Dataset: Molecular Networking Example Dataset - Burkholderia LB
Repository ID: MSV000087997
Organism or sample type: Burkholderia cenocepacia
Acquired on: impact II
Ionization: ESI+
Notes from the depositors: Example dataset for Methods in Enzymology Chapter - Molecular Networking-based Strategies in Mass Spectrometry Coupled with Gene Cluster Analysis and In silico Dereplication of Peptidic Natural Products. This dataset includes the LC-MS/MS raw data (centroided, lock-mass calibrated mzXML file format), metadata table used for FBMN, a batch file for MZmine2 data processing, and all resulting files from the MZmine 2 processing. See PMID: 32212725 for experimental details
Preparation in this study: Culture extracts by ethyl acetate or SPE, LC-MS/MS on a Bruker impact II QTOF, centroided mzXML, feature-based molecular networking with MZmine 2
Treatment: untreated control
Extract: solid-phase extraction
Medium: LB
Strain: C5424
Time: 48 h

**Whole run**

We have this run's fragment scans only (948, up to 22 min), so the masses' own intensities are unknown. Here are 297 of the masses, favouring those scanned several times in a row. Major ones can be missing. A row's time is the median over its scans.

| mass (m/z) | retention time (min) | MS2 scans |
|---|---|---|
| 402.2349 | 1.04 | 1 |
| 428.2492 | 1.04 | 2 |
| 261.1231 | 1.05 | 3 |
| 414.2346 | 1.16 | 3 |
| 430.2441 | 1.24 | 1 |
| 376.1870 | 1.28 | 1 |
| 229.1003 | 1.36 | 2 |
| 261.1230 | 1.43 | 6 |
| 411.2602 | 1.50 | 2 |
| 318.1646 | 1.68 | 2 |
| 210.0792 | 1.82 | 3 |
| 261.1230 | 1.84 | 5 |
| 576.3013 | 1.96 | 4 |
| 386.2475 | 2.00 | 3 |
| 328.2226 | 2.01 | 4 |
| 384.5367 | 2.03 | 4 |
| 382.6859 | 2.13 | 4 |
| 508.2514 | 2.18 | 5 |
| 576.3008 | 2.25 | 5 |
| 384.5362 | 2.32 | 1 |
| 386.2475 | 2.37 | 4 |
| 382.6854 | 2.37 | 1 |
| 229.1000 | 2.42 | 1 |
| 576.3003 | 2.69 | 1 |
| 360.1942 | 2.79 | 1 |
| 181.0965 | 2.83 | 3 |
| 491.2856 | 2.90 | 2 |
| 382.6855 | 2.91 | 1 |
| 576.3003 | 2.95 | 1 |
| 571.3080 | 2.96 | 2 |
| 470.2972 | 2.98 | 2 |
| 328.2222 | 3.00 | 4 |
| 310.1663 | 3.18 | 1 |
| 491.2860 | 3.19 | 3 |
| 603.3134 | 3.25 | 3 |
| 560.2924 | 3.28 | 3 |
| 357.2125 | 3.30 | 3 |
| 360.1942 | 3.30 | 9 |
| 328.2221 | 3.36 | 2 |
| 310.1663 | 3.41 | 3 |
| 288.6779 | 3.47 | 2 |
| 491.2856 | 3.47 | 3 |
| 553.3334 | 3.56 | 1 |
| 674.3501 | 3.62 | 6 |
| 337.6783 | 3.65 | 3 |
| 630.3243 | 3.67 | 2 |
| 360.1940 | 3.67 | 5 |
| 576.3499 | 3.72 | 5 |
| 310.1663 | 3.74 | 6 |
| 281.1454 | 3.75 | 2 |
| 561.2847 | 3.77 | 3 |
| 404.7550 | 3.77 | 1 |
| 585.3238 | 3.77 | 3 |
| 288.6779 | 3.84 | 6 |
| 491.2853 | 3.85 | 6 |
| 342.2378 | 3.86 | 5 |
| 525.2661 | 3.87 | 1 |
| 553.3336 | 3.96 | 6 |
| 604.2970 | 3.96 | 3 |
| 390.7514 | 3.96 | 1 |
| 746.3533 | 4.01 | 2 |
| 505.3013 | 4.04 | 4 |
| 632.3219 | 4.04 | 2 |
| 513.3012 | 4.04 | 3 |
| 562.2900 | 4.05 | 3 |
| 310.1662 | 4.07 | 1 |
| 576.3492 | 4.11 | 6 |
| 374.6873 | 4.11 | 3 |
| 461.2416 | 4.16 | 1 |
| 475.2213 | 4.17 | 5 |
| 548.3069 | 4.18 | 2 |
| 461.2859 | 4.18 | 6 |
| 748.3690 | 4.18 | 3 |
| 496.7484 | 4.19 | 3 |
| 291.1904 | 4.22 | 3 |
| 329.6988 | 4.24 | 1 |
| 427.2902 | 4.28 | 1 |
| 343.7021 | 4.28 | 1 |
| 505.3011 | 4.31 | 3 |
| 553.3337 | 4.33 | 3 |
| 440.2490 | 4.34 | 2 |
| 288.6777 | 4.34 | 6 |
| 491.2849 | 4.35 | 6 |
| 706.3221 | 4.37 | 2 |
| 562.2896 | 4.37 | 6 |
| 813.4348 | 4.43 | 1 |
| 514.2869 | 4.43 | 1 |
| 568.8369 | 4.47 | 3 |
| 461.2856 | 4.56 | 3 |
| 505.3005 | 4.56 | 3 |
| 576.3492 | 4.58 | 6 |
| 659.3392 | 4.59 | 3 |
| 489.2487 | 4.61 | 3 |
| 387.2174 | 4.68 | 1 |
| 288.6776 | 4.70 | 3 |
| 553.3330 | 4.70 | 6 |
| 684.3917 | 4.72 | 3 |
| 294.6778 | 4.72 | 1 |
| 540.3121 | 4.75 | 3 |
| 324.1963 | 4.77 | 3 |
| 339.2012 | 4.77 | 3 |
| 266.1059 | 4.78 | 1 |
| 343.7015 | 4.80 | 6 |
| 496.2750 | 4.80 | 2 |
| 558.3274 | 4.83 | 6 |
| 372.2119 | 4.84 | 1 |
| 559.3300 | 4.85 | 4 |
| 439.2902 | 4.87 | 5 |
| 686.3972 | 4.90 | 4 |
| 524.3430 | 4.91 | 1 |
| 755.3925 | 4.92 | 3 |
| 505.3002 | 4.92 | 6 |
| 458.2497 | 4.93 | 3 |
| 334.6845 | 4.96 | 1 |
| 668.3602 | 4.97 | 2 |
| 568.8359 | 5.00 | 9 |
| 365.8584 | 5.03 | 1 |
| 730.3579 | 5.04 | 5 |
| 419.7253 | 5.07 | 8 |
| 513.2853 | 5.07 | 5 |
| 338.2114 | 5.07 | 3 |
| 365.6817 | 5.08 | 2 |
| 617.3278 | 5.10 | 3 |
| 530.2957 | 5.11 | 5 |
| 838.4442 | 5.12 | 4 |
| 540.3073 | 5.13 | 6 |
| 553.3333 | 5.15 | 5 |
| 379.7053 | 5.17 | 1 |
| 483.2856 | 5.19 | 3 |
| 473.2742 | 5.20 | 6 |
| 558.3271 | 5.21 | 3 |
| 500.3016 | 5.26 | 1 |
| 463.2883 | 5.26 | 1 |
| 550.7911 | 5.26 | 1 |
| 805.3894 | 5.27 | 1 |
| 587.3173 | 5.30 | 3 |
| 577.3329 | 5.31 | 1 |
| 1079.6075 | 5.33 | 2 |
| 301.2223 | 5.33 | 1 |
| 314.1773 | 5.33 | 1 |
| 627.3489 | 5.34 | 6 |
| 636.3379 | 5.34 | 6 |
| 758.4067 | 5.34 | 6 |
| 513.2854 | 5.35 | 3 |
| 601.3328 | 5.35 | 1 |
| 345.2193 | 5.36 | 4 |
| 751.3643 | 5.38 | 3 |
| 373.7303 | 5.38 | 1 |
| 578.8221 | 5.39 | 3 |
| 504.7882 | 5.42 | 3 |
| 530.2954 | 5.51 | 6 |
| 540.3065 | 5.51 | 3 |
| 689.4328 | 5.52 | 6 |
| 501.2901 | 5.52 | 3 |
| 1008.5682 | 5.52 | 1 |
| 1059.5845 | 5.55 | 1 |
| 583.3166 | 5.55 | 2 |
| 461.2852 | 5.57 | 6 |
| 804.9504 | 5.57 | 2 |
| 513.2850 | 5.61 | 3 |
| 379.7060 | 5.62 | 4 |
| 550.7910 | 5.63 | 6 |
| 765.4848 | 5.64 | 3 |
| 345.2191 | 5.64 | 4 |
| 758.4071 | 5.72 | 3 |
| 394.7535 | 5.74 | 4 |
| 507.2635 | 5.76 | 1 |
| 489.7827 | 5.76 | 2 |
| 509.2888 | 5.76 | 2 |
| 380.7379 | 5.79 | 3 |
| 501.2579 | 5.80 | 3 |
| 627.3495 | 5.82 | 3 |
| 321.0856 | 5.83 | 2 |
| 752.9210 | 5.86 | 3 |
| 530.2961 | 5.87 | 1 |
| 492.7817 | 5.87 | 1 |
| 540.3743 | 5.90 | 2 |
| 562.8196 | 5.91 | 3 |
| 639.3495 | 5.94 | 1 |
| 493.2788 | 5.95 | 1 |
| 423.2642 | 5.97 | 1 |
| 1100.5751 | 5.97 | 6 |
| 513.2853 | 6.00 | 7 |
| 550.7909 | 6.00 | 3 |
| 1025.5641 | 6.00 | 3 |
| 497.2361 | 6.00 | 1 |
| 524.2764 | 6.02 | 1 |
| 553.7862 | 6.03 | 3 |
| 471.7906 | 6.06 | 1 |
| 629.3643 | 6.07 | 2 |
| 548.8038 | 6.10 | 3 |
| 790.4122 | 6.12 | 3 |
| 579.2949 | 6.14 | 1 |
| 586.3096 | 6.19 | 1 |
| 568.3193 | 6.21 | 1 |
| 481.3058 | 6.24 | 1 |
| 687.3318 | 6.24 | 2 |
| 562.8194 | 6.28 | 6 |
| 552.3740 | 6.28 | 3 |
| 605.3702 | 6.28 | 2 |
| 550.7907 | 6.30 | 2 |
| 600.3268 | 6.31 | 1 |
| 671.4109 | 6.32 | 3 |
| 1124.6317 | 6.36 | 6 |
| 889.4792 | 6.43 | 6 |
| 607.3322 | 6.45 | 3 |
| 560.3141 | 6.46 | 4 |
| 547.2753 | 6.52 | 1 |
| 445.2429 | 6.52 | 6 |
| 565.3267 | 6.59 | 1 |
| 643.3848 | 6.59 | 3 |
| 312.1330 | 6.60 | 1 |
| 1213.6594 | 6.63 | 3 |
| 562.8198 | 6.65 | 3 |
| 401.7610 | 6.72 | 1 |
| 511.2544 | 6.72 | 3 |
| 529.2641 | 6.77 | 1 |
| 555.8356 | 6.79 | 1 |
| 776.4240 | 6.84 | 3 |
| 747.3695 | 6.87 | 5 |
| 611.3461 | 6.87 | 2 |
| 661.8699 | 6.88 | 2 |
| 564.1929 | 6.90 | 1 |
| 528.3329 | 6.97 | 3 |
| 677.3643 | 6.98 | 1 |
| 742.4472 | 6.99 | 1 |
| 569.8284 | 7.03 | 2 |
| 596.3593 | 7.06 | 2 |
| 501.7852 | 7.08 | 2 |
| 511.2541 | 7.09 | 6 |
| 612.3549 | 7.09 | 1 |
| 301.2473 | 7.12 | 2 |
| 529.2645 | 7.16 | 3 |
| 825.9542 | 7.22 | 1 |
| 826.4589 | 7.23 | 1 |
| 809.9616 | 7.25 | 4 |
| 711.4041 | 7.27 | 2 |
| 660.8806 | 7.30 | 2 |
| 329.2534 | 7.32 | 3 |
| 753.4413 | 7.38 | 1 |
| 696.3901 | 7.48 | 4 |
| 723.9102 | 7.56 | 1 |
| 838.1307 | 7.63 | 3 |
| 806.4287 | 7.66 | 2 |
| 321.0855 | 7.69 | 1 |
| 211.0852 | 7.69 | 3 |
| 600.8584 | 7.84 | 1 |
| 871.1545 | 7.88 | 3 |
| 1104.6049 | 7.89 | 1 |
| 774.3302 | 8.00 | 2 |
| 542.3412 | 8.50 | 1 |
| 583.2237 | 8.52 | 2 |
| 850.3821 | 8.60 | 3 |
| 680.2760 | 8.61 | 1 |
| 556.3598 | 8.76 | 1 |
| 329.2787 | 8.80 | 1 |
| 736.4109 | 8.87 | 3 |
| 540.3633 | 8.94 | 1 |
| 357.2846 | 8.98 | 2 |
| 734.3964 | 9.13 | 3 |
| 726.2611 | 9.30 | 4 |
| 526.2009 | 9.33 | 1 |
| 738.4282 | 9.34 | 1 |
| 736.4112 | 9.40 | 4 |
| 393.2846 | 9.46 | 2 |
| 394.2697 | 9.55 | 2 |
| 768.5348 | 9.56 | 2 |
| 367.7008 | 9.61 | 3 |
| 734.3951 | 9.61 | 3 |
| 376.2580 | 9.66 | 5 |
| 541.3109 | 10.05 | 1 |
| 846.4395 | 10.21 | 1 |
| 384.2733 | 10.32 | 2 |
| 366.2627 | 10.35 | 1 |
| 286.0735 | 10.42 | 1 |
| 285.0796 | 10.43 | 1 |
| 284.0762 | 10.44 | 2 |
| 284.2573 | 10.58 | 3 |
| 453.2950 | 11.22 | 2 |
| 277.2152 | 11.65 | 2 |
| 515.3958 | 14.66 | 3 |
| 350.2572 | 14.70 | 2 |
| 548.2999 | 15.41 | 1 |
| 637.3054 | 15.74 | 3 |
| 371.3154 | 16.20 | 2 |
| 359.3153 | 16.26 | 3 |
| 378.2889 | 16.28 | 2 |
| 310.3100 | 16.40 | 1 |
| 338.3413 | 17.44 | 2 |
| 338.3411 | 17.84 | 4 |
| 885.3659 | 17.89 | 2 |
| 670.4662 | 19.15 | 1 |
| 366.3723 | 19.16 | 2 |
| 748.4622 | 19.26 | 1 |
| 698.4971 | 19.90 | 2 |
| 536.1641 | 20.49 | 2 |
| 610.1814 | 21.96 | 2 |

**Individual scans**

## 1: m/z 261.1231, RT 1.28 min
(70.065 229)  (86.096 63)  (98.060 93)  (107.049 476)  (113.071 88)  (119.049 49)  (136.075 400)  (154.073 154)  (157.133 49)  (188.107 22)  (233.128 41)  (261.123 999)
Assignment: cyclo(tyrosyl-prolyl), C14H16N2O3, [M+H]+, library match (level 2). SMILES C1(O)=NC(Cc2ccc(O)cc2)C(=O)N2CCCC12.
Peak formulas, by exact mass:
- 70.065: C4H8N+ pyrrolinium (proline/pyrrolidine immonium)
- 98.060: C5H8NO+
- 107.049: C7H7O+ hydroxybenzyl
- 113.071: C5H9N2O+
- 119.049: C8H7O+
- 136.075: C8H10NO+ tyrosine immonium
- 188.107: C12H14NO+
- 233.128: C13H17N2O2+
- 261.123: C14H17N2O3+ precursor

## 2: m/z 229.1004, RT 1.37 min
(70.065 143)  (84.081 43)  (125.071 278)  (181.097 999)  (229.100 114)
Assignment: Tentatively cyclo(methionylpropyl), CSCCC1NC(=O)C2CCCN2C1=O or a related isomer (C10H16N2O2S, [M+H]+).
Peak formulas, by exact mass:
- 70.065: C4H8N+
- 84.081: C5H10N+
- 125.071: C6H9N2O+
- 181.097: C9H13N2O2+
- 229.100: C10H17N2O2S+ precursor

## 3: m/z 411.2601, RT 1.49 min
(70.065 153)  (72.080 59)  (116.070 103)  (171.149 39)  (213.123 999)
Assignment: Likely CC(C)C(N)C(=O)NC(C(=O)N1CCCC1C(=O)N1CCCC1C(=O)O)C(C)C or a close isomer (C20H34N4O5, [M+H]+).
Peak formulas, by exact mass:
- 70.065: C4H8N+
- 72.080: C4H10N+
- 116.070: C5H10NO2+
- 213.123: C10H17N2O3+

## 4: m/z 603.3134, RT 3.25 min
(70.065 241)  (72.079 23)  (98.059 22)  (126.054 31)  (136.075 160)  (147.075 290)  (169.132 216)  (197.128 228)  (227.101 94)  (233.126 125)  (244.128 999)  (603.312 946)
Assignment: Likely CC(C)C(N)C(=O)N1CCCC1C(=O)NC(Cc1ccc(O)cc1)C(=O)N1CCCC1C(=O)NC(CCC(N)=O)C(=O)O or a close isomer (C29H42N6O8, [M+H]+).
Peak formulas, by exact mass:
- 70.065: C4H8N+
- 136.075: C8H10NO+
- 147.075: C5H11N2O3+
- 169.132: C9H17N2O+
- 197.128: C10H17N2O2+
- 244.128: C10H18N3O4+
- 603.312: C29H43N6O8+ precursor

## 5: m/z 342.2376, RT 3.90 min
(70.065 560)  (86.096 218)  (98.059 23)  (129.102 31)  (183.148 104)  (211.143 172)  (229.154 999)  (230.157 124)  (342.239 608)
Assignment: Putatively diprotin A (C17H31N3O4, [M+H]+): C(N)(C(=O)N1CCCC1C(=O)NC(C(=O)O)C(C)CC)C(C)CC A positional isomer or stereoisomer could give the same spectrum.
Peak formulas, by exact mass:
- 70.065: C4H8N+
- 86.096: C5H12N+
- 98.059: C5H8NO+
- 129.102: C6H13N2O+
- 183.148: C10H19N2O+
- 211.143: C11H19N2O2+
- 229.154: C11H21N2O3+
- 342.239: C17H32N3O4+ precursor

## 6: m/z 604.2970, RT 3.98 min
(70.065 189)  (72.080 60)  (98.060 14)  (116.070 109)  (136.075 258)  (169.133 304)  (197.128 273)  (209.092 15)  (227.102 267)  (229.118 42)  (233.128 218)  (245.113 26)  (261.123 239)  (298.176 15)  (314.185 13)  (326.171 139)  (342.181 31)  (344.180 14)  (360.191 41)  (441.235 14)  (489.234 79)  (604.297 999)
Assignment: Likely beta-casochemotide-1, CC(C)C(NC(=O)C1CCCN1C(=O)C(N)Cc1ccc(O)cc1)C(=O)NC(CCC(=O)O)C(=O)N1CCCC1C(=O)O or a close isomer (C29H41N5O9, [M+H]+).
Peak formulas, by exact mass:
- 70.065: C4H8N+
- 72.080: C4H10N+
- 98.060: C5H8NO+
- 116.070: C5H10NO2+
- 136.075: C8H10NO+
- 169.133: C9H17N2O+
- 197.128: C10H17N2O2+
- 209.092: C10H13N2O3+
- 227.102: C10H15N2O4+
- 229.118: C10H17N2O4+
- 233.128: C13H17N2O2+
- 245.113: C10H17N2O5+
- 261.123: C14H17N2O3+
- 298.176: C14H24N3O4+
- 314.185: C18H24N3O2+
- 326.171: C15H24N3O5+
- 342.181: C19H24N3O3+
- 360.191: C19H26N3O4+
- 489.234: C24H33N4O7+
- 604.297: C29H42N5O9+ precursor

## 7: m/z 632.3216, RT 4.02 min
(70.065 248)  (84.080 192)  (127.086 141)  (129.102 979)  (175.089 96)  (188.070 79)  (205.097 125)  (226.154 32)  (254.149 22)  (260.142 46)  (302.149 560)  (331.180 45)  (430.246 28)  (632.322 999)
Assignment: Likely CSCCC(NC(=O)C(C)N)C(=O)NC(CCCCN)C(=O)N1CCCC1C(=O)NC(Cc1c[nH]c2ccccc12)C(=O)O or a close isomer (C30H45N7O6S, [M+H]+).
Peak formulas, by exact mass:
- 70.065: C4H8N+
- 84.080: C5H10N+
- 127.086: C6H11N2O+
- 129.102: C6H13N2O+
- 175.089: C7H15N2OS+
- 205.097: C11H13N2O2+
- 632.322: C30H46N7O6S+ precursor

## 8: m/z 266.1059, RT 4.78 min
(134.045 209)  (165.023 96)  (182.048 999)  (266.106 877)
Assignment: Likely CSc1nc(NCC=C(C)CO)c2[nH]cnc2n1 (C11H15N5OS, [M+H]+). Class: Imidazopyrimidines.
Chance of each structure for C11H15N5OS [M+H]+:
- CSc1nc(NCC=C(C)CO)c2[nH]cnc2n1, p=0.72
- not listed, p=0.28
Peak formulas, by exact mass:
- 134.045: C5H4N5+
- 165.023: C6H5N4S+
- 182.048: C6H8N5S+
- 266.106: C11H16N5OS+ precursor

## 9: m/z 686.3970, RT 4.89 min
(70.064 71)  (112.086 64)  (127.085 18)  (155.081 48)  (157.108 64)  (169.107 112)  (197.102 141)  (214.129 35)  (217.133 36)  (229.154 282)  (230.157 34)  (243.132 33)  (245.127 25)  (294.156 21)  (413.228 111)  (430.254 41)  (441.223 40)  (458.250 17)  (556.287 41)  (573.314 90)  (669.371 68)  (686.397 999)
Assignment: Tentatively CCC(C)C(NC(=O)C1CCCN1C(=O)C(Cc1ccccc1)NC(=O)C1CCCN1C(=O)CNC(=O)C(N)CCCNC(=N)N)C(=O)O or a related isomer (C33H51N9O7, [M+H]+). Class: Polypeptides.
Peak formulas, by exact mass:
- 70.064: C4H8N+
- 112.086: C5H10N3+
- 127.085: C6H11N2O+
- 155.081: C7H11N2O2+
- 157.108: C6H13N4O+
- 169.107: C7H13N4O+
- 214.129: C8H16N5O2+
- 217.133: C13H17N2O+
- 669.371: C33H49N8O7+
- 686.397: C33H52N9O7+ precursor

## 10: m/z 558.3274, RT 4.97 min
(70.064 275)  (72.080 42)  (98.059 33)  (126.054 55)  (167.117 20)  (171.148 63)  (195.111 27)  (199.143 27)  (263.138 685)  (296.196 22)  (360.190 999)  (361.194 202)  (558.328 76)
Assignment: Likely CC(C)C(N)C(=O)NC(C(=O)N1CCCC1C(=O)N1CCCC1C(=O)NC(Cc1ccccc1)C(=O)O)C(C)C or a close isomer (C29H43N5O6, [M+H]+). Class: Polypeptides.
Peak formulas, by exact mass:
- 70.064: C4H8N+
- 72.080: C4H10N+
- 126.054: C6H8NO2+
- 171.148: C9H19N2O+
- 263.138: C14H19N2O3+
- 558.328: C29H44N5O6+ precursor

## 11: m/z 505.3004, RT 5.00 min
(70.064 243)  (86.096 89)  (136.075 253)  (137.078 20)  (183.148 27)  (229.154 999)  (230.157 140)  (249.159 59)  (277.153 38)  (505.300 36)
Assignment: Tentatively CCC(C)C(NC(=O)C1CCCN1C(=O)C(NC(=O)C(N)Cc1ccc(O)cc1)C(C)CC)C(=O)O or a related isomer (C26H40N4O6, [M+H]+).
Peak formulas, by exact mass:
- 70.064: C4H8N+
- 86.096: C5H12N+
- 136.075: C8H10NO+
- 229.154: C11H21N2O3+
- 249.159: C14H21N2O2+
- 505.300: C26H41N4O6+ precursor

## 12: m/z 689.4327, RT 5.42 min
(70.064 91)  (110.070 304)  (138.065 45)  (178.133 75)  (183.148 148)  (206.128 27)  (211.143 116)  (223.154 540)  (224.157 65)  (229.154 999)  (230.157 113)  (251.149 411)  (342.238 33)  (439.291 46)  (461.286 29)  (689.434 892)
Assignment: Tentatively CC(C)CC(NC(=O)C1CCCN1C(=O)C(CC(C)C)NC(=O)C1CCCN1C(=O)C(CC(C)C)NC(=O)C(N)Cc1cnc[nH]1)C(=O)O or a related isomer (C34H56N8O7, [M+H]+).
Chance of each structure for C34H56N8O7 [M+H]+:
- CC(C)CC(NC(=O)C1CCCN1C(=O)C(CC(C)C)NC(=O)C1CCCN1C(=O)C(CC(C)C)NC(=O)C(N)Cc1cnc[nH]1)C(=O)O, p=0.31
- CC(C)CC(N)C(=O)NC(Cc1cnc[nH]1)C(=O)NC(CC(C)C)C(=O)N1CCCC1C(=O)NC(CC(C)C)C(=O)N1CCCC1C(=O)O, p=0.04
- not listed, p=0.65
Peak formulas, by exact mass:
- 70.064: C4H8N+
- 110.070: C5H8N3+
- 138.065: C6H8N3O+
- 178.133: C10H16N3+
- 183.148: C10H19N2O+
- 689.434: C34H57N8O7+ precursor

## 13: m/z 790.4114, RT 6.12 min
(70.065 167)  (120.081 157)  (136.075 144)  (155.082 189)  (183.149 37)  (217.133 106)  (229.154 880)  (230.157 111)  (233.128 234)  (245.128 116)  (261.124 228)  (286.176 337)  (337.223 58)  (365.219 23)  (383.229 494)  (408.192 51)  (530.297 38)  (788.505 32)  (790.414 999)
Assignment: Likely CCC(C)C(NC(=O)C1CCCN1C(=O)CNC(=O)C1CCCN1C(=O)C(Cc1ccccc1)NC(=O)C1CCCN1C(=O)C(N)Cc1ccc(O)cc1)C(=O)O or a close isomer (C41H55N7O9, [M+H]+).
Peak formulas, by exact mass:
- 70.065: C4H8N+
- 120.081: C8H10N+
- 136.075: C8H10NO+
- 155.082: C7H11N2O2+
- 183.149: C10H19N2O+
- 217.133: C13H17N2O+
- 229.154: C11H21N2O3+
- 233.128: C13H17N2O2+
- 245.128: C14H17N2O2+
- 261.124: C14H17N2O3+
- 790.414: C41H56N7O9+ precursor

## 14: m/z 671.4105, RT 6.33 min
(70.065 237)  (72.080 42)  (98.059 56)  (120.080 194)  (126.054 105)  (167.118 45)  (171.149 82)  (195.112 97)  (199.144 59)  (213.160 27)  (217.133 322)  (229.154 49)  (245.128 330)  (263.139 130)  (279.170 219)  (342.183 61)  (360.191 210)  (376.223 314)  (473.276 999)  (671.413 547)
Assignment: Tentatively CC(C)CC(NC(=O)C(Cc1ccccc1)NC(=O)C1CCCN1C(=O)C1CCCN1C(=O)C(NC(=O)C(N)C(C)C)C(C)C)C(=O)O or a related isomer (C35H54N6O7, [M+H]+).
Peak formulas, by exact mass:
- 70.065: C4H8N+
- 72.080: C4H10N+
- 98.059: C5H8NO+
- 120.080: C8H10N+
- 126.054: C6H8NO2+
- 167.118: C9H15N2O+
- 171.149: C9H19N2O+
- 195.112: C10H15N2O2+
- 199.144: C10H19N2O2+
- 217.133: C13H17N2O+
- 229.154: C11H21N2O3+
- 245.128: C14H17N2O2+
- 263.139: C14H19N2O3+
- 279.170: C15H23N2O3+
- 473.276: C25H37N4O5+
- 671.413: C35H55N6O7+ precursor

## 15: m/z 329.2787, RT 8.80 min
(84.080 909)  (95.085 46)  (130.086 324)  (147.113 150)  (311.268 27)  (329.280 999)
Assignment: Tentatively Lauroyl Lysine, CCCCCCCCCCCC(=O)NCCCCC(N)C(=O)O or a related isomer (C18H36N2O3, [M+H]+).
Peak formulas, by exact mass:
- 84.080: C5H10N+
- 95.085: C7H11+
- 130.086: C6H12NO2+
- 147.113: C6H15N2O2+
- 329.280: C18H37N2O3+ precursor

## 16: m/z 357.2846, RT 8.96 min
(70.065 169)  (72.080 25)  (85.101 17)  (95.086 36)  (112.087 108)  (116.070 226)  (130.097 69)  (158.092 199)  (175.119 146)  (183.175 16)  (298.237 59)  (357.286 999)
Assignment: Formula C18H36N4O3, ion [M+H]+. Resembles Arg-C12:0 (CCCCCCCCCCCC(=O)NC(CCCN=C(N)N)C(=O)O) but not peak for peak; possibly an isomer. The spectrum does not place double bonds or branches.
Peak formulas, by exact mass:
- 70.065: C4H8N+
- 72.080: C4H10N+
- 85.101: C6H13+
- 95.086: C7H11+
- 112.087: C5H10N3+
- 116.070: C5H10NO2+
- 130.097: C5H12N3O+
- 158.092: C6H12N3O2+
- 175.119: C6H15N4O2+
- 183.175: C12H23O+
- 298.237: C17H32NO3+
- 357.286: C18H37N4O3+ precursor

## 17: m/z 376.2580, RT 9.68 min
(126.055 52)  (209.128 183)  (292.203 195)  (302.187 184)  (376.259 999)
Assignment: Likely CC(C)(C)C(=O)Nc1cc(NC(=O)C(C)(C)C)cc(NC(=O)C(C)(C)C)c1 (C21H33N3O3, [M+H]+).
Chance of each structure for C21H33N3O3 [M+H]+:
- CC(C)(C)C(=O)Nc1cc(NC(=O)C(C)(C)C)cc(NC(=O)C(C)(C)C)c1, p=0.71
- not listed, p=0.29
Peak formulas, by exact mass:
- 126.055: C6H8NO2+
- 209.128: C11H17N2O2+
- 302.187: C17H24N3O2+
- 376.259: C21H34N3O3+ precursor

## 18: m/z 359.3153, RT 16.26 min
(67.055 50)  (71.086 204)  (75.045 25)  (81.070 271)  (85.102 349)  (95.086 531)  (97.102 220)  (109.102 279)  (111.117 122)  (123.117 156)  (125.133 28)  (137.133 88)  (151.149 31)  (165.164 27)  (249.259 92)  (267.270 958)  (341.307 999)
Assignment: [M+H]+ of C21H42O4. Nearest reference: MG 18:0; the fit is partial.
Peak formulas, by exact mass:
- 67.055: C5H7+
- 71.086: C5H11+
- 75.045: C3H7O2+
- 81.070: C6H9+
- 85.102: C6H13+
- 95.086: C7H11+
- 97.102: C7H13+
- 109.102: C8H13+
- 111.117: C8H15+
- 123.117: C9H15+
- 125.133: C9H17+
- 137.133: C10H17+
- 151.149: C11H19+
- 165.164: C12H21+
- 249.259: C18H33+
- 267.270: C18H35O+
- 341.307: C21H41O3+

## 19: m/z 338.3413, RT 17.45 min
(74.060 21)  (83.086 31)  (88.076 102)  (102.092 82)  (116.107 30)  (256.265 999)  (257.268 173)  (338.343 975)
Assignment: Likely N-cyclohexylhexadecanamide, CCCCCCCCCCCCCCCC(=O)NC1CCCCC1 or a close isomer (C22H43NO, [M+H]+).
Peak formulas, by exact mass:
- 88.076: C4H10NO+
- 102.092: C5H12NO+
- 256.265: C16H34NO+
- 338.343: C22H44NO+ precursor

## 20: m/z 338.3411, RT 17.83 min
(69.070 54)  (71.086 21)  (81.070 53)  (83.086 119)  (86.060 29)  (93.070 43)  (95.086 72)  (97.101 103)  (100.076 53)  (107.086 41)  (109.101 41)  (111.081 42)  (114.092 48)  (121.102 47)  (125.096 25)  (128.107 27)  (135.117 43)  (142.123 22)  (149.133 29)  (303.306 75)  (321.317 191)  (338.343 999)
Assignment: [M+H]+ of FA 22:1 amide, C22H43NO; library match, given at the level the spectrum supports.
Peak formulas, by exact mass:
- 81.070: C6H9+
- 83.086: C6H11+
- 86.060: C4H8NO+
- 93.070: C7H9+
- 95.086: C7H11+
- 97.101: C7H13+
- 100.076: C5H10NO+
- 107.086: C8H11+
- 109.101: C8H13+
- 111.081: C7H11O+
- 114.092: C6H12NO+
- 121.102: C9H13+
- 125.096: C8H13O+
- 128.107: C7H14NO+
- 135.117: C10H15+
- 142.123: C8H16NO+
- 149.133: C11H17+
- 303.306: C22H39+
- 321.317: C22H41O+
- 338.343: C22H44NO+ precursor

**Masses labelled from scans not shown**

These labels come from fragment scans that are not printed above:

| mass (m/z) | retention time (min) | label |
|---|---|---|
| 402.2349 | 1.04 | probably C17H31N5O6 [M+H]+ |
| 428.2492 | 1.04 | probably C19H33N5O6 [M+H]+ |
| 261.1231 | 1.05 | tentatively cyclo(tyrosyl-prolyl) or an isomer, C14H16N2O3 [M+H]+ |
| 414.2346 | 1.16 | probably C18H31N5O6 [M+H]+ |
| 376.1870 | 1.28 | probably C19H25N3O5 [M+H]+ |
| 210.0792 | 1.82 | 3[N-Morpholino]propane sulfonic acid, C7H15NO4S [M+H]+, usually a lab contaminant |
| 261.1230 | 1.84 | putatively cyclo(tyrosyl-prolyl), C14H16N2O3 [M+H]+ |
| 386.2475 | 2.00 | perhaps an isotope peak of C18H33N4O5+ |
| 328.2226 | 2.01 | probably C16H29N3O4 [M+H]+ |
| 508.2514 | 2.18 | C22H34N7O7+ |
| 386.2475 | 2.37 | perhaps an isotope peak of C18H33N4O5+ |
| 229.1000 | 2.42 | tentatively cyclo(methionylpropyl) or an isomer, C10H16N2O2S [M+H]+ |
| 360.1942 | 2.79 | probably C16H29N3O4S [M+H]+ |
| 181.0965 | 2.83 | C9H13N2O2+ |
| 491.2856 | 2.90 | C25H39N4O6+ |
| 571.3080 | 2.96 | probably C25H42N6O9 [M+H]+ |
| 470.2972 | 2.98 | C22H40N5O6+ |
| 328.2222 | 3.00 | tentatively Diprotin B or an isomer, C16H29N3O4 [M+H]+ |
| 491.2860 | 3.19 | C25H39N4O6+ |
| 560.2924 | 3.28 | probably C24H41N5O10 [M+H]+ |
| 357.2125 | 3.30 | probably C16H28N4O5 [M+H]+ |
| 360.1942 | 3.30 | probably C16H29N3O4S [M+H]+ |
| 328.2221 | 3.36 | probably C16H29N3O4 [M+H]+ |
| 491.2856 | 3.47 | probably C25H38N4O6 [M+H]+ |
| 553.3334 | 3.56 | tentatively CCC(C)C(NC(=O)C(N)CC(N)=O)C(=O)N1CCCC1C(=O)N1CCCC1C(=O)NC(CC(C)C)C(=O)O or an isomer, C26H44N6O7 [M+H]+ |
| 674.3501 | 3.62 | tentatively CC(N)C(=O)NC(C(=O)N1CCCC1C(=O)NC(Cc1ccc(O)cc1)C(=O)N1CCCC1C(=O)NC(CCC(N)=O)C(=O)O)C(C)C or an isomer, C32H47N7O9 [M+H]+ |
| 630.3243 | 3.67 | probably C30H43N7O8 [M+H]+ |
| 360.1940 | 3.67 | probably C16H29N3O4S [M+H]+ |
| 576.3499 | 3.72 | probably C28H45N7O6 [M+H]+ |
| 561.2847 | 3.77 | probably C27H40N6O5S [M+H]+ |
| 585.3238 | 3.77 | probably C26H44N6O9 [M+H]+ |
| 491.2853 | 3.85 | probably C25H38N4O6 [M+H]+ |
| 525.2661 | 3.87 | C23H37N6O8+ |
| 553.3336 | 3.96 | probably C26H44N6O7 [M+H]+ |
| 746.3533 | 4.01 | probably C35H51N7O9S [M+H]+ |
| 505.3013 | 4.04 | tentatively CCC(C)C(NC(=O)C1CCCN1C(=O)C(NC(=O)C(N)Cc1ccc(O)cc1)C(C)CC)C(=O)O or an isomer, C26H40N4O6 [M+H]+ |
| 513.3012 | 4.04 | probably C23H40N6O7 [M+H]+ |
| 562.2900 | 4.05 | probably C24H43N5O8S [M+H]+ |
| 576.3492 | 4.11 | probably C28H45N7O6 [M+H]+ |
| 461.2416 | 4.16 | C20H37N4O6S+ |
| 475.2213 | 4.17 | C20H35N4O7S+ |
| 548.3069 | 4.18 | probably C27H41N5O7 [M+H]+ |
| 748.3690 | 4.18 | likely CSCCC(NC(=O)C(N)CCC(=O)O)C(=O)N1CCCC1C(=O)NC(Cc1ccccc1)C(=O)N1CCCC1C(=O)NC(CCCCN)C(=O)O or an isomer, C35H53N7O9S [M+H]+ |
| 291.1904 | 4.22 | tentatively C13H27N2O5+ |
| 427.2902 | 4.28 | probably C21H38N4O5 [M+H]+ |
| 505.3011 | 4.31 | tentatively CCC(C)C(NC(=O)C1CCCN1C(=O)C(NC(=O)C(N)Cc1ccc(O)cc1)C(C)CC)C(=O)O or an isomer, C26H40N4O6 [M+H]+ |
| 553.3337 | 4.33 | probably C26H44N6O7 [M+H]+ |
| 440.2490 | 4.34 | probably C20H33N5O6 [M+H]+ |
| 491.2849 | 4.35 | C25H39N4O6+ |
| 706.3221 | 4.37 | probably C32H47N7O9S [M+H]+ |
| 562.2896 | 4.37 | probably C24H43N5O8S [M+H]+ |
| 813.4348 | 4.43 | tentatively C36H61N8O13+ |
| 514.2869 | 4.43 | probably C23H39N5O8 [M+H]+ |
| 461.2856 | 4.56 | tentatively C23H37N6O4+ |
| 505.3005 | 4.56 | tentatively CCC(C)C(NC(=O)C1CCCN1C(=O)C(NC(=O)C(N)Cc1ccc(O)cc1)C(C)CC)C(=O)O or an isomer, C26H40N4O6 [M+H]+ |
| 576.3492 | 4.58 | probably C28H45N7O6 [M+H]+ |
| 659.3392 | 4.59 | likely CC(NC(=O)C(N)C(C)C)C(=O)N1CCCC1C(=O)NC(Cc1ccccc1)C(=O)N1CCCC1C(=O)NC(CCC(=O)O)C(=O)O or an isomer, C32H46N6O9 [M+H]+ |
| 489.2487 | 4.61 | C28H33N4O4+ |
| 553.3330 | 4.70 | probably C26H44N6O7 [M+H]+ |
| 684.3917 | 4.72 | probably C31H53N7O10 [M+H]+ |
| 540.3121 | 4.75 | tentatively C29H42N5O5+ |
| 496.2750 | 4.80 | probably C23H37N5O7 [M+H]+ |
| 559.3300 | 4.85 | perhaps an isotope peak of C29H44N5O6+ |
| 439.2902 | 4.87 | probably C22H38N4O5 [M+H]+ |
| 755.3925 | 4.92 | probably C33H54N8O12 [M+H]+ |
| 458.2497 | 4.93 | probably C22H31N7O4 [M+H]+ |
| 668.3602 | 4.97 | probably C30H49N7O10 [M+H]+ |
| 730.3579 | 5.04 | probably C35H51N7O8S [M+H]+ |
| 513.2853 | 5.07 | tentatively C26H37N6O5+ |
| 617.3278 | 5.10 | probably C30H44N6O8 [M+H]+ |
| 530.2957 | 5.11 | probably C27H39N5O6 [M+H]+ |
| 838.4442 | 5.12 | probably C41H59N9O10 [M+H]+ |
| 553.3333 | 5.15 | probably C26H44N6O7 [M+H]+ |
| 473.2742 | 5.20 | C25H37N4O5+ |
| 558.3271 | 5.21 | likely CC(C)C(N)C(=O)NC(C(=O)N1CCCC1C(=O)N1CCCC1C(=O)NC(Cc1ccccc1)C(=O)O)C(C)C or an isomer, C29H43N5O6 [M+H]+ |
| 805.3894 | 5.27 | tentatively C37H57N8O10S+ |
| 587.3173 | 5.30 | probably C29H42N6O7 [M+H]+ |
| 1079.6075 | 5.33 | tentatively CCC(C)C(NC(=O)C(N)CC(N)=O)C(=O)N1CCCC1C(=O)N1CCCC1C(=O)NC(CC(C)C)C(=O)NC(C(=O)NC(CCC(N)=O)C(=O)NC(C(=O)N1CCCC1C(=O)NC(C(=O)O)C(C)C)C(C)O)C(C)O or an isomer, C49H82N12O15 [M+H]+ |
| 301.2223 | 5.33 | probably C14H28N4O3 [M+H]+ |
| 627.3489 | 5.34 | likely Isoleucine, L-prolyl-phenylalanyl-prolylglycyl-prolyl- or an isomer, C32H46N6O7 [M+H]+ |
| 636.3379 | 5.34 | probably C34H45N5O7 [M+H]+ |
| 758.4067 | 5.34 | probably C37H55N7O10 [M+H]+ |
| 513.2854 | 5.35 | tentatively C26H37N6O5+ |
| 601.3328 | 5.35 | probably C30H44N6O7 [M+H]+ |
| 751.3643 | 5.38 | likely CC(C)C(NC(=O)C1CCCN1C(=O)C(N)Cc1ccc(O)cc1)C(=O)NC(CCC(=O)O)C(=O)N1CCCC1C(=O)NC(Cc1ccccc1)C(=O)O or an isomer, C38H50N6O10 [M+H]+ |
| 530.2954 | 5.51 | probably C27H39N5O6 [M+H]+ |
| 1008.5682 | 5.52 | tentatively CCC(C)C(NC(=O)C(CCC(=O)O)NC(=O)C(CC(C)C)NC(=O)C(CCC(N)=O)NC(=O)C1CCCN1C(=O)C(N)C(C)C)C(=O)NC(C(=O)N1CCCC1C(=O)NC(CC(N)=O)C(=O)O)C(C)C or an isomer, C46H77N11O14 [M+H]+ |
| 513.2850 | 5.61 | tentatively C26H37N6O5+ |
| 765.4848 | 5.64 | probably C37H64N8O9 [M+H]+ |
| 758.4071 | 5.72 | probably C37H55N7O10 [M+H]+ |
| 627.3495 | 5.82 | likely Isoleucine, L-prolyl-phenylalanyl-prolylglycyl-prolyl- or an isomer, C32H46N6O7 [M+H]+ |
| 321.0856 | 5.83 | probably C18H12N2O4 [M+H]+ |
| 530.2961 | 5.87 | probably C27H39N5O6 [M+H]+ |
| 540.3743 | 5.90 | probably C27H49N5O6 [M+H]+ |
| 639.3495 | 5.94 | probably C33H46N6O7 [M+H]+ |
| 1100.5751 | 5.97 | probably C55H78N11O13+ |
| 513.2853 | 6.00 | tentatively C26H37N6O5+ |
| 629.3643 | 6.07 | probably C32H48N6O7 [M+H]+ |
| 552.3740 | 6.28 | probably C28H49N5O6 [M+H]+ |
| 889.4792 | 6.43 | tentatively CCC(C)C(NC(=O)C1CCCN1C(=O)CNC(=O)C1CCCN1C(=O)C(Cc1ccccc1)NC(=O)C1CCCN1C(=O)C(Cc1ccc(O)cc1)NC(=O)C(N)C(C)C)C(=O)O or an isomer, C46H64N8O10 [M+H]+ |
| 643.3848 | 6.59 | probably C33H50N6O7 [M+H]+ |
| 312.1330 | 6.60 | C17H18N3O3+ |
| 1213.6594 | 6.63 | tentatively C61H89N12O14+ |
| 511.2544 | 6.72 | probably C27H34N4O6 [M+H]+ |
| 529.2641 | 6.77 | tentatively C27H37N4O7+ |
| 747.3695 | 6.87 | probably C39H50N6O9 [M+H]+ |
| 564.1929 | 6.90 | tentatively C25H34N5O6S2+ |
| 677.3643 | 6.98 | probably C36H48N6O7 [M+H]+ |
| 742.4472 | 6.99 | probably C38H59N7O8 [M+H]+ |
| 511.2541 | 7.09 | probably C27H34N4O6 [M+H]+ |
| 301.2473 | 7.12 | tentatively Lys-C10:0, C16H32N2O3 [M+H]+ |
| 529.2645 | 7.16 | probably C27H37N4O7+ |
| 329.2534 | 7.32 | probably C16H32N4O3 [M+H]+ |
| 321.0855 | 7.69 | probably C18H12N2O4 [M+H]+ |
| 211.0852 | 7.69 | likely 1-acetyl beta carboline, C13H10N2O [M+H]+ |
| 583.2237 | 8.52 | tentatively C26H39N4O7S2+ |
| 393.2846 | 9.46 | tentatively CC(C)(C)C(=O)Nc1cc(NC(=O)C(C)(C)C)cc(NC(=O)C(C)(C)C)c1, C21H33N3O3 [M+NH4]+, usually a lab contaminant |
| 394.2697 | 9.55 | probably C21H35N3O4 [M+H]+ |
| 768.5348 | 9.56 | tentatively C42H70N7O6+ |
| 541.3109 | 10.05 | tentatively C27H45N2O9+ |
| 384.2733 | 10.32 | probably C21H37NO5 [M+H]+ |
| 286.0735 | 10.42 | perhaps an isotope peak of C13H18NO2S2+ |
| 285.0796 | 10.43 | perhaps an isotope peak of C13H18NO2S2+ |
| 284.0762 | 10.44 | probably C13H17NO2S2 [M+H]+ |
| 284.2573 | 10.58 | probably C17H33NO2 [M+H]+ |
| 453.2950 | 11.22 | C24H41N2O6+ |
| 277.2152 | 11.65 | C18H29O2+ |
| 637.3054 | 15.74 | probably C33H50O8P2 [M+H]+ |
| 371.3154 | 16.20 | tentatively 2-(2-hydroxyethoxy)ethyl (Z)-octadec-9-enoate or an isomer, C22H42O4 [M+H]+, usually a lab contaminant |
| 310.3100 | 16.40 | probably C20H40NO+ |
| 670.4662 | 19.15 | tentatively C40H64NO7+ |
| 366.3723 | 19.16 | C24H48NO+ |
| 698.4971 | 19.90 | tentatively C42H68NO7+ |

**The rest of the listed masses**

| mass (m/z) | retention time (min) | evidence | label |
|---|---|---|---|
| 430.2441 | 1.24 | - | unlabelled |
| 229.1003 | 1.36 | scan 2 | tentatively cyclo(methionylpropyl) or an isomer, C10H16N2O2S [M+H]+ |
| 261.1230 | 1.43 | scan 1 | putatively cyclo(tyrosyl-prolyl), C14H16N2O3 [M+H]+ |
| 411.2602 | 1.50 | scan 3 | likely CC(C)C(N)C(=O)NC(C(=O)N1CCCC1C(=O)N1CCCC1C(=O)O)C(C)C or an isomer, C20H34N4O5 [M+H]+ |
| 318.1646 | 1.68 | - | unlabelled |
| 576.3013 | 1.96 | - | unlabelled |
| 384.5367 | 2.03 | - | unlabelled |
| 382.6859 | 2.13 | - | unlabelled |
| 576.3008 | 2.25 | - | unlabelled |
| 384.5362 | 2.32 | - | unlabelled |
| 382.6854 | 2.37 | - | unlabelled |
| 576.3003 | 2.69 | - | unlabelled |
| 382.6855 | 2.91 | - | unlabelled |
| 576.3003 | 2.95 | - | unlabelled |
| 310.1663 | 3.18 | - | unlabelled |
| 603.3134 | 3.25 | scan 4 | likely CC(C)C(N)C(=O)N1CCCC1C(=O)NC(Cc1ccc(O)cc1)C(=O)N1CCCC1C(=O)NC(CCC(N)=O)C(=O)O or an isomer, C29H42N6O8 [M+H]+ |
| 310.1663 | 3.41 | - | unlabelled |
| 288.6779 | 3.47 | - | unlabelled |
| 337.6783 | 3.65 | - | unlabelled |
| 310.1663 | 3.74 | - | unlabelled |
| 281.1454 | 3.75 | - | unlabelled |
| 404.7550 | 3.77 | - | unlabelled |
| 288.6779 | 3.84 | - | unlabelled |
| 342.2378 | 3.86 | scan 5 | putatively diprotin A or an isomer, C17H31N3O4 [M+H]+ |
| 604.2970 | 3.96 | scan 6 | likely beta-casochemotide-1 or an isomer, C29H41N5O9 [M+H]+ |
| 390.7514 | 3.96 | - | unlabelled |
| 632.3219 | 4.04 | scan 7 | likely CSCCC(NC(=O)C(C)N)C(=O)NC(CCCCN)C(=O)N1CCCC1C(=O)NC(Cc1c[nH]c2ccccc12)C(=O)O or an isomer, C30H45N7O6S [M+H]+ |
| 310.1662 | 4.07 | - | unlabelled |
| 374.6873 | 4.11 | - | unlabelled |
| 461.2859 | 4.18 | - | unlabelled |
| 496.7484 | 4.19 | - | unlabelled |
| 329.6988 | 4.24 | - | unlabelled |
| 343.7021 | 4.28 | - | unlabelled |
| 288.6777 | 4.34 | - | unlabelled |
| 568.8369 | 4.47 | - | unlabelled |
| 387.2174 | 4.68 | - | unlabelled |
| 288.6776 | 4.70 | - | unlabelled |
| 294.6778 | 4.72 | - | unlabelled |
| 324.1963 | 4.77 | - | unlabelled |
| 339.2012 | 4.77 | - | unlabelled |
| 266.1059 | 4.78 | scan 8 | likely CSc1nc(NCC=C(C)CO)c2[nH]cnc2n1, C11H15N5OS [M+H]+ |
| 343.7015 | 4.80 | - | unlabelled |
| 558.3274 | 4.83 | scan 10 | likely CC(C)C(N)C(=O)NC(C(=O)N1CCCC1C(=O)N1CCCC1C(=O)NC(Cc1ccccc1)C(=O)O)C(C)C or an isomer, C29H43N5O6 [M+H]+ |
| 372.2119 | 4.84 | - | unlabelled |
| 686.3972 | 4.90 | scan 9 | tentatively CCC(C)C(NC(=O)C1CCCN1C(=O)C(Cc1ccccc1)NC(=O)C1CCCN1C(=O)CNC(=O)C(N)CCCNC(=N)N)C(=O)O or an isomer, C33H51N9O7 [M+H]+ |
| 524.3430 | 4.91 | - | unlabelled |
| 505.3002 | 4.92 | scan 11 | tentatively CCC(C)C(NC(=O)C1CCCN1C(=O)C(NC(=O)C(N)Cc1ccc(O)cc1)C(C)CC)C(=O)O or an isomer, C26H40N4O6 [M+H]+ |
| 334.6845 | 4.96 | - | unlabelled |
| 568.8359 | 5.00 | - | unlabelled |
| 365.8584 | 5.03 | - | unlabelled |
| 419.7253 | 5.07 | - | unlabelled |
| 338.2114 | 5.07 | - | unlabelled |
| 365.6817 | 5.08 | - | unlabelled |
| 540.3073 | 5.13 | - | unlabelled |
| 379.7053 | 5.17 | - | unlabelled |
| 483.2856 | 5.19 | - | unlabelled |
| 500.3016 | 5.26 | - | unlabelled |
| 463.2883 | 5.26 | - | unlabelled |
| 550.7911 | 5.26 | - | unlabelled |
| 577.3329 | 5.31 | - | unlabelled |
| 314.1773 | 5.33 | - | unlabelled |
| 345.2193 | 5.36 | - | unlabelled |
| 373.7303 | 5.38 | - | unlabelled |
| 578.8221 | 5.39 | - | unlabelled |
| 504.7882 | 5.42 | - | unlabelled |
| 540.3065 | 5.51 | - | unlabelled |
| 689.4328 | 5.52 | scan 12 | tentatively CC(C)CC(NC(=O)C1CCCN1C(=O)C(CC(C)C)NC(=O)C1CCCN1C(=O)C(CC(C)C)NC(=O)C(N)Cc1cnc[nH]1)C(=O)O or an isomer, C34H56N8O7 [M+H]+ |
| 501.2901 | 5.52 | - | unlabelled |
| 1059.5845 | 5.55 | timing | probably [2M+H]+ of the molecule that gives 530.2954 (C27H39N5O6) |
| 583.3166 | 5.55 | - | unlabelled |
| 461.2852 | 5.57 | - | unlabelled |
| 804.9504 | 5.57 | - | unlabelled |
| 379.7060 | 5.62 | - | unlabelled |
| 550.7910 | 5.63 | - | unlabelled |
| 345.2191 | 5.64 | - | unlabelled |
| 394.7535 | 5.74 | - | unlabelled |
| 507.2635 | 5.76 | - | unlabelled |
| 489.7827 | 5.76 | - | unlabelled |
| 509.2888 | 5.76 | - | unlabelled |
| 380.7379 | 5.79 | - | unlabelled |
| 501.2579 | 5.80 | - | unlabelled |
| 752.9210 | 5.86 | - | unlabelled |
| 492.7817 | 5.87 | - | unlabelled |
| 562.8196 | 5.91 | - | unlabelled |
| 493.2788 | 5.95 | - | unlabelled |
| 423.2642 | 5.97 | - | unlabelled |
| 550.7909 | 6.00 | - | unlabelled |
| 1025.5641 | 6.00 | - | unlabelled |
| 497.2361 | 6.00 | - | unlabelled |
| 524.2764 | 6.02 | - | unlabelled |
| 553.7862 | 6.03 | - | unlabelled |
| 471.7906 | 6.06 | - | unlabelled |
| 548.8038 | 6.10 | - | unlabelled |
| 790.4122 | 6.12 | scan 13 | likely CCC(C)C(NC(=O)C1CCCN1C(=O)CNC(=O)C1CCCN1C(=O)C(Cc1ccccc1)NC(=O)C1CCCN1C(=O)C(N)Cc1ccc(O)cc1)C(=O)O or an isomer, C41H55N7O9 [M+H]+ |
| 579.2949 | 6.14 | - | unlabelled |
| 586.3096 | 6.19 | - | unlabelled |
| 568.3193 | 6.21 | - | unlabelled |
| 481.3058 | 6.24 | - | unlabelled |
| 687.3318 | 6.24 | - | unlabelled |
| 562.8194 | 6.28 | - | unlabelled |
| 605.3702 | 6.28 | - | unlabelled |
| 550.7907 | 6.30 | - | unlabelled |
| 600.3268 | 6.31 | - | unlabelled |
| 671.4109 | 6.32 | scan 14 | tentatively CC(C)CC(NC(=O)C(Cc1ccccc1)NC(=O)C1CCCN1C(=O)C1CCCN1C(=O)C(NC(=O)C(N)C(C)C)C(C)C)C(=O)O or an isomer, C35H54N6O7 [M+H]+ |
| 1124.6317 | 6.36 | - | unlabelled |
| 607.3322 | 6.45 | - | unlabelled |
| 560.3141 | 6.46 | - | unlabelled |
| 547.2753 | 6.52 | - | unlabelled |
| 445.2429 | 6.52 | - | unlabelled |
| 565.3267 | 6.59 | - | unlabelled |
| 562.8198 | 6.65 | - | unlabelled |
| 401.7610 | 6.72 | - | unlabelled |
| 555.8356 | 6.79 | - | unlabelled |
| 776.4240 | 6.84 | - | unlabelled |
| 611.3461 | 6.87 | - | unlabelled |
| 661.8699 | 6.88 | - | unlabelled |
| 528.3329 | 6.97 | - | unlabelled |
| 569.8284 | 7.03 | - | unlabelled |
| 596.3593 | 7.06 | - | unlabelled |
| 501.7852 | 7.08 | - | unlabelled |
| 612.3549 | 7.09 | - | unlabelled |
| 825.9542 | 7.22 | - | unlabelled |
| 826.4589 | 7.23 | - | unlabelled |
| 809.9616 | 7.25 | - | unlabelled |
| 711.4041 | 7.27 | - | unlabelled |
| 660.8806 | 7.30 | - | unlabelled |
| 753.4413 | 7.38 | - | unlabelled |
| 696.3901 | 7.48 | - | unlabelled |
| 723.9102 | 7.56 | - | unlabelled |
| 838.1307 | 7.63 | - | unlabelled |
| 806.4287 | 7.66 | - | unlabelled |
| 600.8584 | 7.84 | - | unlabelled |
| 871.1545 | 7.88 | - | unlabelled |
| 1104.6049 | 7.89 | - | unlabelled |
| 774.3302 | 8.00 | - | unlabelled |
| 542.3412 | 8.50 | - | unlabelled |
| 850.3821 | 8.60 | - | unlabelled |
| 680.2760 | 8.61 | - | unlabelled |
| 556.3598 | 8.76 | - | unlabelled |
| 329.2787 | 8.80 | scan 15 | tentatively Lauroyl Lysine or an isomer, C18H36N2O3 [M+H]+ |
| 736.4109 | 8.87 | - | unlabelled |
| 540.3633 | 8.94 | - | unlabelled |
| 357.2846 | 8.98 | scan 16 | tentatively Arg-C12:0 or an isomer, C18H36N4O3 [M+H]+ |
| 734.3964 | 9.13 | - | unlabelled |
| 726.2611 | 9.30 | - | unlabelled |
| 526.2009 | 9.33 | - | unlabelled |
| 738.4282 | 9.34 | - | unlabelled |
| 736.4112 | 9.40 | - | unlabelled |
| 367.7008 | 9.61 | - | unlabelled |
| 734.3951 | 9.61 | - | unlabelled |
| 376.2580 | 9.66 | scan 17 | likely CC(C)(C)C(=O)Nc1cc(NC(=O)C(C)(C)C)cc(NC(=O)C(C)(C)C)c1, C21H33N3O3 [M+H]+, usually a lab contaminant |
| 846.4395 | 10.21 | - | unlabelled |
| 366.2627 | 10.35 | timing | probably [M+H-H2O]+ of the molecule that gives 384.2733 (C21H37NO5) |
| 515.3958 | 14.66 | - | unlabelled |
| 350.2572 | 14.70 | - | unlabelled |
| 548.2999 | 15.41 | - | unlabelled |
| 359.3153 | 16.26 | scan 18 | tentatively MG 18:0 or an isomer, C21H42O4 [M+H]+ |
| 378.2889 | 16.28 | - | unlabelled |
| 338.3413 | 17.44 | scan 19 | likely N-cyclohexylhexadecanamide or an isomer, C22H43NO [M+H]+, usually a lab contaminant |
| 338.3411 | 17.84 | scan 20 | putatively FA 22:1 amide, C22H43NO [M+H]+, usually a lab contaminant |
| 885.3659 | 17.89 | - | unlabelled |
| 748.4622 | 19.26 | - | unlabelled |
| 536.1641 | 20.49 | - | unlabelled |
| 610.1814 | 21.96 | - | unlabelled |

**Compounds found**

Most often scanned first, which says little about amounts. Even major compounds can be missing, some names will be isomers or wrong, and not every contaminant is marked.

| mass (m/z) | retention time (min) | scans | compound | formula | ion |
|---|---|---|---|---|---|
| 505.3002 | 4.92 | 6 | tentatively CCC(C)C(NC(=O)C1CCCN1C(=O)C(NC(=O)C(N)Cc1ccc(O)cc1)C(C)CC)C(=O)O or an isomer | C26H40N4O6 | [M+H]+ |
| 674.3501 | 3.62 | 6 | tentatively CC(N)C(=O)NC(C(=O)N1CCCC1C(=O)NC(Cc1ccc(O)cc1)C(=O)N1CCCC1C(=O)NC(CCC(N)=O)C(=O)O)C(C)C or an isomer | C32H47N7O9 | [M+H]+ |
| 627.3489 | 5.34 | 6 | likely Isoleucine, L-prolyl-phenylalanyl-prolylglycyl-prolyl- or an isomer | C32H46N6O7 | [M+H]+ |
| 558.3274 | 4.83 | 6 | likely CC(C)C(N)C(=O)NC(C(=O)N1CCCC1C(=O)N1CCCC1C(=O)NC(Cc1ccccc1)C(=O)O)C(C)C or an isomer | C29H43N5O6 | [M+H]+ |
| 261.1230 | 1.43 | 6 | putatively cyclo(tyrosyl-prolyl) | C14H16N2O3 | [M+H]+ |
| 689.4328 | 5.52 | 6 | tentatively CC(C)CC(NC(=O)C1CCCN1C(=O)C(CC(C)C)NC(=O)C1CCCN1C(=O)C(CC(C)C)NC(=O)C(N)Cc1cnc[nH]1)C(=O)O or an isomer | C34H56N8O7 | [M+H]+ |
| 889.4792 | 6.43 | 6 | tentatively CCC(C)C(NC(=O)C1CCCN1C(=O)CNC(=O)C1CCCN1C(=O)C(Cc1ccccc1)NC(=O)C1CCCN1C(=O)C(Cc1ccc(O)cc1)NC(=O)C(N)C(C)C)C(=O)O or an isomer | C46H64N8O10 | [M+H]+ |
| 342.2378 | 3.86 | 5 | putatively diprotin A or an isomer | C17H31N3O4 | [M+H]+ |
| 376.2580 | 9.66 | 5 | likely CC(C)(C)C(=O)Nc1cc(NC(=O)C(C)(C)C)cc(NC(=O)C(C)(C)C)c1, usually a lab contaminant | C21H33N3O3 | [M+H]+ |
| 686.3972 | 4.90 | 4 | tentatively CCC(C)C(NC(=O)C1CCCN1C(=O)C(Cc1ccccc1)NC(=O)C1CCCN1C(=O)CNC(=O)C(N)CCCNC(=N)N)C(=O)O or an isomer | C33H51N9O7 | [M+H]+ |
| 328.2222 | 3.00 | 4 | tentatively Diprotin B or an isomer | C16H29N3O4 | [M+H]+ |
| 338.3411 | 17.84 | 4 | putatively FA 22:1 amide, usually a lab contaminant | C22H43NO | [M+H]+ |
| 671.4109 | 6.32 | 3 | tentatively CC(C)CC(NC(=O)C(Cc1ccccc1)NC(=O)C1CCCN1C(=O)C1CCCN1C(=O)C(NC(=O)C(N)C(C)C)C(C)C)C(=O)O or an isomer | C35H54N6O7 | [M+H]+ |
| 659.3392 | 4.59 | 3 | likely CC(NC(=O)C(N)C(C)C)C(=O)N1CCCC1C(=O)NC(Cc1ccccc1)C(=O)N1CCCC1C(=O)NC(CCC(=O)O)C(=O)O or an isomer | C32H46N6O9 | [M+H]+ |
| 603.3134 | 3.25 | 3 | likely CC(C)C(N)C(=O)N1CCCC1C(=O)NC(Cc1ccc(O)cc1)C(=O)N1CCCC1C(=O)NC(CCC(N)=O)C(=O)O or an isomer | C29H42N6O8 | [M+H]+ |
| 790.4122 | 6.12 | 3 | likely CCC(C)C(NC(=O)C1CCCN1C(=O)CNC(=O)C1CCCN1C(=O)C(Cc1ccccc1)NC(=O)C1CCCN1C(=O)C(N)Cc1ccc(O)cc1)C(=O)O or an isomer | C41H55N7O9 | [M+H]+ |
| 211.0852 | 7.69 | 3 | likely 1-acetyl beta carboline | C13H10N2O | [M+H]+ |
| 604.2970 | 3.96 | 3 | likely beta-casochemotide-1 or an isomer | C29H41N5O9 | [M+H]+ |
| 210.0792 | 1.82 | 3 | 3[N-Morpholino]propane sulfonic acid, usually a lab contaminant | C7H15NO4S | [M+H]+ |
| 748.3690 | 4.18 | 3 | likely CSCCC(NC(=O)C(N)CCC(=O)O)C(=O)N1CCCC1C(=O)NC(Cc1ccccc1)C(=O)N1CCCC1C(=O)NC(CCCCN)C(=O)O or an isomer | C35H53N7O9S | [M+H]+ |
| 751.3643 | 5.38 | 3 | likely CC(C)C(NC(=O)C1CCCN1C(=O)C(N)Cc1ccc(O)cc1)C(=O)NC(CCC(=O)O)C(=O)N1CCCC1C(=O)NC(Cc1ccccc1)C(=O)O or an isomer | C38H50N6O10 | [M+H]+ |
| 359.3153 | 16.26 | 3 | tentatively MG 18:0 or an isomer | C21H42O4 | [M+H]+ |
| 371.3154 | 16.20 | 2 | tentatively 2-(2-hydroxyethoxy)ethyl (Z)-octadec-9-enoate or an isomer, usually a lab contaminant | C22H42O4 | [M+H]+ |
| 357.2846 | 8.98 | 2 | tentatively Arg-C12:0 or an isomer | C18H36N4O3 | [M+H]+ |
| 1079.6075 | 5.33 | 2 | tentatively CCC(C)C(NC(=O)C(N)CC(N)=O)C(=O)N1CCCC1C(=O)N1CCCC1C(=O)NC(CC(C)C)C(=O)NC(C(=O)NC(CCC(N)=O)C(=O)NC(C(=O)N1CCCC1C(=O)NC(C(=O)O)C(C)C)C(C)O)C(C)O or an isomer | C49H82N12O15 | [M+H]+ |
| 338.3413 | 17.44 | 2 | likely N-cyclohexylhexadecanamide or an isomer, usually a lab contaminant | C22H43NO | [M+H]+ |
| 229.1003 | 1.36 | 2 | tentatively cyclo(methionylpropyl) or an isomer | C10H16N2O2S | [M+H]+ |
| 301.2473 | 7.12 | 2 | tentatively Lys-C10:0 | C16H32N2O3 | [M+H]+ |
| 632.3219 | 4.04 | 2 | likely CSCCC(NC(=O)C(C)N)C(=O)NC(CCCCN)C(=O)N1CCCC1C(=O)NC(Cc1c[nH]c2ccccc12)C(=O)O or an isomer | C30H45N7O6S | [M+H]+ |
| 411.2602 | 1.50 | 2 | likely CC(C)C(N)C(=O)NC(C(=O)N1CCCC1C(=O)N1CCCC1C(=O)O)C(C)C or an isomer | C20H34N4O5 | [M+H]+ |
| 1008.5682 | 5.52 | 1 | tentatively CCC(C)C(NC(=O)C(CCC(=O)O)NC(=O)C(CC(C)C)NC(=O)C(CCC(N)=O)NC(=O)C1CCCN1C(=O)C(N)C(C)C)C(=O)NC(C(=O)N1CCCC1C(=O)NC(CC(N)=O)C(=O)O)C(C)C or an isomer | C46H77N11O14 | [M+H]+ |
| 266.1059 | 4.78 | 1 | likely CSc1nc(NCC=C(C)CO)c2[nH]cnc2n1 | C11H15N5OS | [M+H]+ |
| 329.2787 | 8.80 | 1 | tentatively Lauroyl Lysine or an isomer | C18H36N2O3 | [M+H]+ |
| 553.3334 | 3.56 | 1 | tentatively CCC(C)C(NC(=O)C(N)CC(N)=O)C(=O)N1CCCC1C(=O)N1CCCC1C(=O)NC(CC(C)C)C(=O)O or an isomer | C26H44N6O7 | [M+H]+ |